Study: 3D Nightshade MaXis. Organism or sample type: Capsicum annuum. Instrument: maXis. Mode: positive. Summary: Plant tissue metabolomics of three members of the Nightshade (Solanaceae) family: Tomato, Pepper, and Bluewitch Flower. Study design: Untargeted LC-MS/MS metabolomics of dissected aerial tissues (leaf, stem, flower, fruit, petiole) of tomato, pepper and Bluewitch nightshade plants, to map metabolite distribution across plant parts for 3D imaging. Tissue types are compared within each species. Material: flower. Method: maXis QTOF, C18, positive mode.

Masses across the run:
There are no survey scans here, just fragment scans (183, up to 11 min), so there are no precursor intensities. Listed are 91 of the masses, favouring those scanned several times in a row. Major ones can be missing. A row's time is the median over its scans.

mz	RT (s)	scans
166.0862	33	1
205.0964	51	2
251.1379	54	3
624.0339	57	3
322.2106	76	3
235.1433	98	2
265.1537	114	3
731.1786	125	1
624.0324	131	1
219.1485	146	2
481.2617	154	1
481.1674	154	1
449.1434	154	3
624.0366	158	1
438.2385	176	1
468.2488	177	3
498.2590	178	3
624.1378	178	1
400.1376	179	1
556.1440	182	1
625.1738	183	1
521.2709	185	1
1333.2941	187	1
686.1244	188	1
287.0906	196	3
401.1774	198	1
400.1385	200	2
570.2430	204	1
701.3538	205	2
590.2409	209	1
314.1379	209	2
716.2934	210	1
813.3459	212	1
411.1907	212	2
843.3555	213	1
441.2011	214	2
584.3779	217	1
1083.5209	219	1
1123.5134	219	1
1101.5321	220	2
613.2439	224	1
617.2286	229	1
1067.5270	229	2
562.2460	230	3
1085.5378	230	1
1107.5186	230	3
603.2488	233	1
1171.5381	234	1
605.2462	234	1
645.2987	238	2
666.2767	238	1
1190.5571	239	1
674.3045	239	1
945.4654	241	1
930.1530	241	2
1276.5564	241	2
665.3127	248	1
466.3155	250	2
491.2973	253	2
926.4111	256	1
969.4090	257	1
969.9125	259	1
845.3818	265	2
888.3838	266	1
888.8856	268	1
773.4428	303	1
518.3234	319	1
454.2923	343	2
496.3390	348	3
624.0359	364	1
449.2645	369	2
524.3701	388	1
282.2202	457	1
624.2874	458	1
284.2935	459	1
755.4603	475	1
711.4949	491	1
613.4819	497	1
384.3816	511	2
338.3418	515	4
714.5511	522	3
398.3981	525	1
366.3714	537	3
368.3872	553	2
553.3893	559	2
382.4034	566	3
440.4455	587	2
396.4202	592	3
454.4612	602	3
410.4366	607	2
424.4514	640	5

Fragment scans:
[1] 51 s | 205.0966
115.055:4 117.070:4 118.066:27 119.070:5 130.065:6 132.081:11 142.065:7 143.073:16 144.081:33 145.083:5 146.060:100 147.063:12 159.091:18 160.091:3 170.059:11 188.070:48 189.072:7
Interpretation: Putatively Tryptophan (C11H12N2O2, [M+H]+): NC(Cc1c[nH]c2ccccc12)C(=O)O.
Fragment ions:
146.060 C9H8NO+ (C2H5NO lost)
144.081 C10H10N+ (CH3NO2 lost)
143.073 C10H9N+•
142.065 C10H8N+ (CH5NO2 lost)
132.081 C9H10N+ from *Cc1c[nH]c2ccccc12
130.065 C9H8N+ indolylmethyl (quinolinium)
118.066 C8H8N+ from *c1c[nH]c2ccccc12
117.070 C9H9+ (C2H4N2O2 lost)
115.055 C9H7+ (C2H6N2O2 lost)

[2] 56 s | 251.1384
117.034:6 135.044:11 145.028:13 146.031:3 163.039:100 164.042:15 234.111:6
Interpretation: Level 2: Caffeoyl putrescin | C13H18N2O3 | [M+H]+ | NCCCCNC(=O)C=Cc1ccc(O)c(O)c1.
Fragment ions:
163.039 C9H7O3+ caffeoyl acylium
135.044 C8H7O2+ from *C=Cc1ccc(O)c(O)c1
117.034 C8H5O+ (C5H14N2O2 lost)

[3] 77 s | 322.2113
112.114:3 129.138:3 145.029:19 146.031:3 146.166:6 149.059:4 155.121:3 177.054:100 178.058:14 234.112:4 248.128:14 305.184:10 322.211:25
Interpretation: Ion C17H28N3O3+, likely [M+H]+ of C17H27N3O3; structure open.
Fragment ions:
322.211 C17H28N3O3+ precursor
248.128 C14H18NO3+ (C3H10N2 lost)
177.054 C10H9O3+ (C7H19N3 lost)
146.166 C7H20N3+ (C10H8O3 lost)
145.029 C9H5O2+

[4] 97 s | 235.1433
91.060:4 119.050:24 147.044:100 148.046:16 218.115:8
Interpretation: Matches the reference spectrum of Coumaroyl putrescin. Formula C13H18N2O2, ion [M+H]+, structure NCCCCNC(=O)C=Cc1ccc(O)cc1.
Fragment ions:
147.044 C9H7O2+ coumaroyl acylium
119.050 C8H7O+ from *C=Cc1ccc(O)cc1

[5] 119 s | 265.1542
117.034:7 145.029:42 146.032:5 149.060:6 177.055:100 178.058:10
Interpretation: [M+H]+, C14H20N2O3, COc1cc(C=CC(=O)NCCCCN)ccc1O, Feruloylputrescine [level 2].
Fragment ions:
177.055 C10H9O3+ feruloyl acylium
149.060 C9H9O2+ from *C=Cc1ccc(O)c(OC)c1
145.029 C9H5O2+
117.034 C8H5O+ (C6H16N2O2 lost)

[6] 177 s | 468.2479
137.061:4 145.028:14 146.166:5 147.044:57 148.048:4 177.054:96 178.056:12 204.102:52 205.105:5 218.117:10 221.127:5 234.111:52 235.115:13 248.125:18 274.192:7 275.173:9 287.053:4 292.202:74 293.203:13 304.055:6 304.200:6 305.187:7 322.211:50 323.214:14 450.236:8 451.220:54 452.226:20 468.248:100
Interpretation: Tentatively COc1cc(C=CC(=O)NCCCCN(CCCN)C(=O)C=Cc2ccc(O)cc2)ccc1O or a related isomer (C26H33N3O5, [M+H]+).
Structure candidates for C26H33N3O5 [M+H]+, most likely first:
12% COc1cc(C=CC(=O)NCCCCN(CCCN)C(=O)C=Cc2ccc(O)cc2)ccc1O
11% COc1cc(C=CC(=O)NCCCCNCCCNC(=O)C=Cc2ccc(O)cc2)ccc1O
10% COc1cc(C=CC(=O)N(CCCCN)CCCNC(=O)C=Cc2ccc(O)cc2)ccc1O
5% COc1cc(C=CC(=O)NCCCNCCCCNC(=O)C=Cc2ccc(O)cc2)ccc1O
62% something else
Fragment ions:
468.248 C26H34N3O5+ precursor
305.187 C17H25N2O3+ (C9H9NO2 lost)
292.202 C16H26N3O2+ (C10H8O3 lost)
274.192 C16H24N3O+ (C10H10O4 lost)
248.125 C9H18N3O5+
218.117 C13H16NO2+
204.102 C12H14NO2+
177.054 C8H7N3O2+•
147.044 C9H7O2+
146.166 C7H20N3+
145.028 C9H5O2+
137.061 C8H9O2+

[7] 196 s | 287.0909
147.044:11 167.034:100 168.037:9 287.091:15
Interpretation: [M+H]+ of C16H14O5, probably Sakuranetin, COc1cc(O)c2c(c1)OC(c1ccc(O)cc1)CC2=O.
Structure candidates for C16H14O5 [M+H]+, most likely first:
73% Sakuranetin, COc1cc(O)c2c(c1)OC(c1ccc(O)cc1)CC2=O
27% something else
Fragment ions:
287.091 C16H15O5+ precursor
167.034 C8H7O4+ (C8H8O lost)
147.044 C9H7O2+ (C7H8O3 lost)

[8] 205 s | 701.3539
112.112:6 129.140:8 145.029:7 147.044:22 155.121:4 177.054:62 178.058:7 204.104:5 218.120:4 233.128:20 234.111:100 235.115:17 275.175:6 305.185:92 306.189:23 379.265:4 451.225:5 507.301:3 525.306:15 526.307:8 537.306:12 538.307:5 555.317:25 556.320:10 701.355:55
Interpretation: [M+H]+ of C39H48N4O8; best candidate, uncertain: COc1cc(C=CC(=O)NCCCNCCCCN(CCCNC(=O)C=Cc2ccc(O)c(OC)c2)C(=O)C=Cc2ccc(O)cc2)ccc1O.
Structure candidates for C39H48N4O8 [M+H]+, most likely first:
66% COc1cc(C=CC(=O)NCCCNCCCCN(CCCNC(=O)C=Cc2ccc(O)c(OC)c2)C(=O)C=Cc2ccc(O)cc2)ccc1O
3% COc1cc(C=CC(=O)NCCCNCCCCN(CCCNC(=O)C=Cc2ccc(O)cc2)C(=O)C=Cc2ccc(O)c(OC)c2)ccc1O (in silico)
31% something else
Fragment ions:
701.355 C39H49N4O8+ precursor
537.306 C27H43N3O8+•
526.307 C33H40N3O3+ (C6H9NO5 lost)
451.225 C26H31N2O5+
177.054 C8H7N3O2+•
147.044 C9H7O2+
145.029 C9H5O2+
112.112 C7H14N+

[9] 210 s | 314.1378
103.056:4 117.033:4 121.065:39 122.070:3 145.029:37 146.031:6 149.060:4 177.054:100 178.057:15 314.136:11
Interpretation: Putatively feruloyltyramine (C18H19NO4, [M+H]+): COc1cc(C=CC(O)=NCCc2ccc(O)cc2)ccc1O.
Fragment ions:
314.136 C18H20NO4+ precursor
145.029 C9H5O2+ (C9H15NO2 lost)
121.065 C8H9O+ from *CCc1ccc(O)cc1
117.033 C8H5O+ (C10H15NO3 lost)

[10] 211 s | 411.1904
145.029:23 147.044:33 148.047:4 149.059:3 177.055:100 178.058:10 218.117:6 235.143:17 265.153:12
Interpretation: [M+H]+ of C23H26N2O5, probably COc1cc(C=CC(=O)NCCCCNC(=O)C=Cc2ccc(O)cc2)ccc1O. Likely class: Cinnamic acids and derivatives.
Structure candidates for C23H26N2O5 [M+H]+, most likely first:
72% COc1cc(C=CC(=O)NCCCCNC(=O)C=Cc2ccc(O)cc2)ccc1O
4% Coumaroyl feruloylputrescine, COc1cc(C=CC(=O)N(CCCCN)C(=O)C=Cc2ccc(O)cc2)ccc1O
24% something else
Fragment ions:
177.055 C10H9O3+ feruloyl acylium
147.044 C9H7O2+ coumaroyl acylium
145.029 C9H5O2+

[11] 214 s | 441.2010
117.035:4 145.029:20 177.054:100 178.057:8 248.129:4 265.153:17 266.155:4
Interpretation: Diferuloyl putrescine, COc1cc(C=CC(=O)NCCCCNC(=O)C=Cc2ccc(O)c(OC)c2)ccc1O; C24H28N2O6, [M+H]+. No standard was run. Likely class: Cinnamic acids and derivatives.
Structure candidates for C24H28N2O6 [M+H]+, most likely first:
95% Diferuloyl putrescine, COc1cc(C=CC(=O)NCCCCNC(=O)C=Cc2ccc(O)c(OC)c2)ccc1O
5% something else
Fragment ions:
177.054 C10H9O3+ feruloyl acylium
145.029 C9H5O2+

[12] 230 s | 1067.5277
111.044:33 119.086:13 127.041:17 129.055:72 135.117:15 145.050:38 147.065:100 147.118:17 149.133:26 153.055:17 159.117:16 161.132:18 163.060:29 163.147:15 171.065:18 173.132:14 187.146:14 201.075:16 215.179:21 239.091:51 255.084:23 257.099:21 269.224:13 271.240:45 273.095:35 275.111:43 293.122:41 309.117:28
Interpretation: Likely Capsianoside ii, C=CC(C)(CCC=C(C)CCC=C(C)CCC=C(C)COC1OC(C)C(O)C(OC2OC(COC3OC(C)C(O)C(O)C3O)C(O)C(O)C2O)C1O)OC1OC(CO)C(O)C(O)C1OC1OC(CO)C(O)C(O)C1O or a close isomer (C50H84O25, [M+H-H2O]+).
Fragment ions:
239.091 C12H15O5+
201.075 C9H13O5+
171.065 C8H11O4+
163.060 C6H11O5+
161.132 C12H17+
159.117 C12H15+
153.055 C8H9O3+
149.133 C11H17+
147.118 C11H15+
147.065 C6H11O4+
145.050 C6H9O4+
135.117 C10H15+
129.055 C6H9O3+
119.086 C9H11+
111.044 C6H7O2+

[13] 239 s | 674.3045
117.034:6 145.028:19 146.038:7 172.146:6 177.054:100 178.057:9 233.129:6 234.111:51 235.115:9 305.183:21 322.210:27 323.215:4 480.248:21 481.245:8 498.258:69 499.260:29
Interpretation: [M+H]+ of C37H43N3O9; best candidate, uncertain: N(1),N(5),N(10)-triferuloyl spermidine, COc1cc(C=CC(=O)NCCCCN(CCCNC(=O)C=Cc2ccc(O)c(OC)c2)C(=O)C=Cc2ccc(O)c(OC)c2)ccc1O. Likely class: Cinnamic acids and derivatives.
Structure candidates for C37H43N3O9 [M+H]+, most likely first:
54% N(1),N(5),N(10)-triferuloyl spermidine, COc1cc(C=CC(=O)NCCCCN(CCCNC(=O)C=Cc2ccc(O)c(OC)c2)C(=O)C=Cc2ccc(O)c(OC)c2)ccc1O
4% COc1cc(C=CC(=O)C(CCCNCCCN)N(C(=O)C=Cc2ccc(O)c(OC)c2)C(=O)C=Cc2ccc(O)c(OC)c2)ccc1O
42% something else
Fragment ions:
481.245 C25H37O9+ (C12H7N3 lost)
480.248 C24H36N2O8+•
233.129 C13H17N2O2+
177.054 C8H7N3O2+•
145.028 C9H5O2+
117.034 C8H5O+

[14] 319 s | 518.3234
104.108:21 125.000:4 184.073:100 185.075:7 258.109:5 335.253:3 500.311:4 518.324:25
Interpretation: LPC 18:3, C26H48NO7P, [M+H]+; lysophosphatidylcholine by its class-specific fragments. The chain is known only by its carbons and double bonds.
Fragment ions:
518.324 C26H49NO7P+ precursor
184.073 C5H15NO4P+
125.000 C2H6O4P+
104.108 C5H14NO+

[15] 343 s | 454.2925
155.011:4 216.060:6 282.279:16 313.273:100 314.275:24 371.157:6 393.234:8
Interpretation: Fragments are those of a lysophosphatidylethanolamine. Mass fits LPE 16:0, C21H44NO7P, as [M+H]+. Branching and the place of the chain on the backbone are not determined.
Fragment ions:
282.279 C18H36NO+ (C3H9O6P lost)
155.011 C3H8O5P+

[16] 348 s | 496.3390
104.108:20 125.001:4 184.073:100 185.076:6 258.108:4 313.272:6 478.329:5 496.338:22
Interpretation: [M+H]+ of LPC 16:0, C24H50NO7P (rule-based lipid annotation). The spectrum gives chain length, not branching or attachment site.
Fragment ions:
496.338 C24H51NO7P+ precursor
478.329 C24H49NO6P+ (H2O lost)
184.073 C5H15NO4P+

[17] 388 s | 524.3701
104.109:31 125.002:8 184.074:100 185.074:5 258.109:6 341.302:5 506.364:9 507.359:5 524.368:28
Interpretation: LPC 18:0, C26H54NO7P, [M+H]+; lysophosphatidylcholine by its class-specific fragments.
Fragment ions:
524.368 C26H55NO7P+ precursor
184.074 C5H15NO4P+

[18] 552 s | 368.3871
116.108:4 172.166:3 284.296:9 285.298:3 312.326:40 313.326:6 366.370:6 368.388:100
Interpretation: Ion C24H50NO+, likely [M+H]+ of C24H49NO; structure open.

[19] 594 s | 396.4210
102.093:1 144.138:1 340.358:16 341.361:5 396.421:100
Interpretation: Ion C26H54NO+, likely [M+H]+ of C26H53NO; structure open.
Structure candidates for C26H53NO [M+H]+, most likely first:
42% N-(2-methylpropyl)docosanamide, CCCCCCCCCCCCCCCCCCCCCC(=O)NCC(C)C
15% N-butyldocosanamide, CCCCCCCCCCCCCCCCCCCCCC(=O)NCCCC
43% something else
Fragment ions:
396.421 C26H54NO+ precursor
340.358 C22H46NO+ (C4H8 lost)

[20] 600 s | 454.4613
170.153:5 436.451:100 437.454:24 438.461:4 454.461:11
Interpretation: Ion C29H60NO2+, likely [M+H]+ of C29H59NO2; structure open.
Structure candidates for C29H59NO2 [M+H]+, most likely first:
13% CCCCCCCCCCCCCCCCCCCCCC(O)CC(=O)NCCCCC (in silico)
8% CCCCCNC(=O)CCCCCCCCCCCCCCCCCCCCCCCO (in silico)
79% something else
Fragment ions:
454.461 C29H60NO2+ precursor
436.451 C29H58NO+ (H2O lost)
170.153 C10H20NO+

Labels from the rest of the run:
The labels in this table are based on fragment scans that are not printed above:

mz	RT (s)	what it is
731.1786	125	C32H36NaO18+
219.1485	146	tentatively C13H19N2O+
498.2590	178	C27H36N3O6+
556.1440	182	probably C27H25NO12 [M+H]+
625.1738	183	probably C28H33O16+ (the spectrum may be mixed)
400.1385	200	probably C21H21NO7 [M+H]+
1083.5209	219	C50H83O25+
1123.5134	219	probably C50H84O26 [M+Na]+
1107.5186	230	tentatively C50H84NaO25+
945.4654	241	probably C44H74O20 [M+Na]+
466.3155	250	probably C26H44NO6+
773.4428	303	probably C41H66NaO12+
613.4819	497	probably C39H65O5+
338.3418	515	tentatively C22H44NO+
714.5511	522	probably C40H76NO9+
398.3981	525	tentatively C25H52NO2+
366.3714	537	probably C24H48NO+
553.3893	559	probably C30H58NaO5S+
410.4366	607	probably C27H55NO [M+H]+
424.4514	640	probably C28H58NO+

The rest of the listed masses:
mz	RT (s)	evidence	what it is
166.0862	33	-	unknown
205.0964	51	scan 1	putatively Tryptophan, C11H12N2O2 [M+H]+
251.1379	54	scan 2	putatively Caffeoyl putrescin, C13H18N2O3 [M+H]+
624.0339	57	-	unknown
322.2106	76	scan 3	probably C17H27N3O3 [M+H]+
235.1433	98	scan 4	putatively Coumaroyl putrescin, C13H18N2O2 [M+H]+
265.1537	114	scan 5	putatively Feruloylputrescine, C14H20N2O3 [M+H]+
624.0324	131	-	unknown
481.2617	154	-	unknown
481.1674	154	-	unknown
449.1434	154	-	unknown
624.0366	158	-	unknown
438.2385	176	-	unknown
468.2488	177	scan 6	tentatively COc1cc(C=CC(=O)NCCCCN(CCCN)C(=O)C=Cc2ccc(O)cc2)ccc1O or an isomer, C26H33N3O5 [M+H]+
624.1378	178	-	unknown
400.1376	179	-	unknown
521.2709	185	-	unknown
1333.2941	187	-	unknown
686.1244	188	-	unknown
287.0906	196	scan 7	likely Sakuranetin, C16H14O5 [M+H]+
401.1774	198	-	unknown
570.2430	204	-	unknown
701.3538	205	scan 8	tentatively COc1cc(C=CC(=O)NCCCNCCCCN(CCCNC(=O)C=Cc2ccc(O)c(OC)c2)C(=O)C=Cc2ccc(O)cc2)ccc1O, C39H48N4O8 [M+H]+
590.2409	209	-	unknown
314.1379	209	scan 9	putatively feruloyltyramine, C18H19NO4 [M+H]+
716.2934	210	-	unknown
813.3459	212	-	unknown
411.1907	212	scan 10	likely COc1cc(C=CC(=O)NCCCCNC(=O)C=Cc2ccc(O)cc2)ccc1O, C23H26N2O5 [M+H]+
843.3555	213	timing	probably [2M+Na]+ of the molecule that gives 411.1907 (C23H26N2O5)
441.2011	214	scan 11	Diferuloyl putrescine, C24H28N2O6 [M+H]+
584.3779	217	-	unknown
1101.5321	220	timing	probably [M+H]+ of the molecule that gives 1123.5134 (C50H84O26)
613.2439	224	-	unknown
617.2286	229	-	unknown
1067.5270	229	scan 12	likely Capsianoside ii or an isomer, C50H84O25 [M+H-H2O]+
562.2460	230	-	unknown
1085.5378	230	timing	probably [M+H]+ of the molecule that gives 1067.5270 (likely Capsianoside ii or an isomer)
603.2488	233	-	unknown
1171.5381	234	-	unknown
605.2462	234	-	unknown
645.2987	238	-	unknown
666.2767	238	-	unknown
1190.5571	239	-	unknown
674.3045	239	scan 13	tentatively N(1),N(5),N(10)-triferuloyl spermidine, C37H43N3O9 [M+H]+
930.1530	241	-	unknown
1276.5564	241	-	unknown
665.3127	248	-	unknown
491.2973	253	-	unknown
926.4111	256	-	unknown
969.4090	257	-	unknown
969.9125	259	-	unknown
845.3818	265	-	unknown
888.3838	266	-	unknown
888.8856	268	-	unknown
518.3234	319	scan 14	LPC 18:3, C26H48NO7P [M+H]+
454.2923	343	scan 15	LPE 16:0, C21H44NO7P [M+H]+
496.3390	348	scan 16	LPC 16:0, C24H50NO7P [M+H]+
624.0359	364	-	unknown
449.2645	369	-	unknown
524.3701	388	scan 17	LPC 18:0, C26H54NO7P [M+H]+
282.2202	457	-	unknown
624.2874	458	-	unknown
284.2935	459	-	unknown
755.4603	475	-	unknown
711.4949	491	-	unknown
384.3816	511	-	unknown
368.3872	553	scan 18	probably C24H49NO [M+H]+
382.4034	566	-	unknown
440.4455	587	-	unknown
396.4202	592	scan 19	probably C26H53NO [M+H]+
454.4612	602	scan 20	probably C29H59NO2 [M+H]+

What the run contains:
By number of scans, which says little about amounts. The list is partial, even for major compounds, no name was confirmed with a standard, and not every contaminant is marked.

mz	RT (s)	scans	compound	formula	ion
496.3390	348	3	LPC 16:0	C24H50NO7P	[M+H]+
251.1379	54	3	putatively Caffeoyl putrescin	C13H18N2O3	[M+H]+
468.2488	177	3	tentatively COc1cc(C=CC(=O)NCCCCN(CCCN)C(=O)C=Cc2ccc(O)cc2)ccc1O or an isomer	C26H33N3O5	[M+H]+
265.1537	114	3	putatively Feruloylputrescine	C14H20N2O3	[M+H]+
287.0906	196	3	likely Sakuranetin	C16H14O5	[M+H]+
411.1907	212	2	likely COc1cc(C=CC(=O)NCCCCNC(=O)C=Cc2ccc(O)cc2)ccc1O	C23H26N2O5	[M+H]+
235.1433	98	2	putatively Coumaroyl putrescin	C13H18N2O2	[M+H]+
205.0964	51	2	putatively Tryptophan	C11H12N2O2	[M+H]+
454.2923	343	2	LPE 16:0	C21H44NO7P	[M+H]+
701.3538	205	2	tentatively COc1cc(C=CC(=O)NCCCNCCCCN(CCCNC(=O)C=Cc2ccc(O)c(OC)c2)C(=O)C=Cc2ccc(O)cc2)ccc1O	C39H48N4O8	[M+H]+
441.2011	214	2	Diferuloyl putrescine	C24H28N2O6	[M+H]+
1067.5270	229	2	likely Capsianoside ii or an isomer	C50H84O25	[M+H-H2O]+
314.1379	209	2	putatively feruloyltyramine	C18H19NO4	[M+H]+
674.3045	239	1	tentatively N(1),N(5),N(10)-triferuloyl spermidine	C37H43N3O9	[M+H]+
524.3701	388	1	LPC 18:0	C26H54NO7P	[M+H]+
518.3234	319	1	LPC 18:3	C26H48NO7P	[M+H]+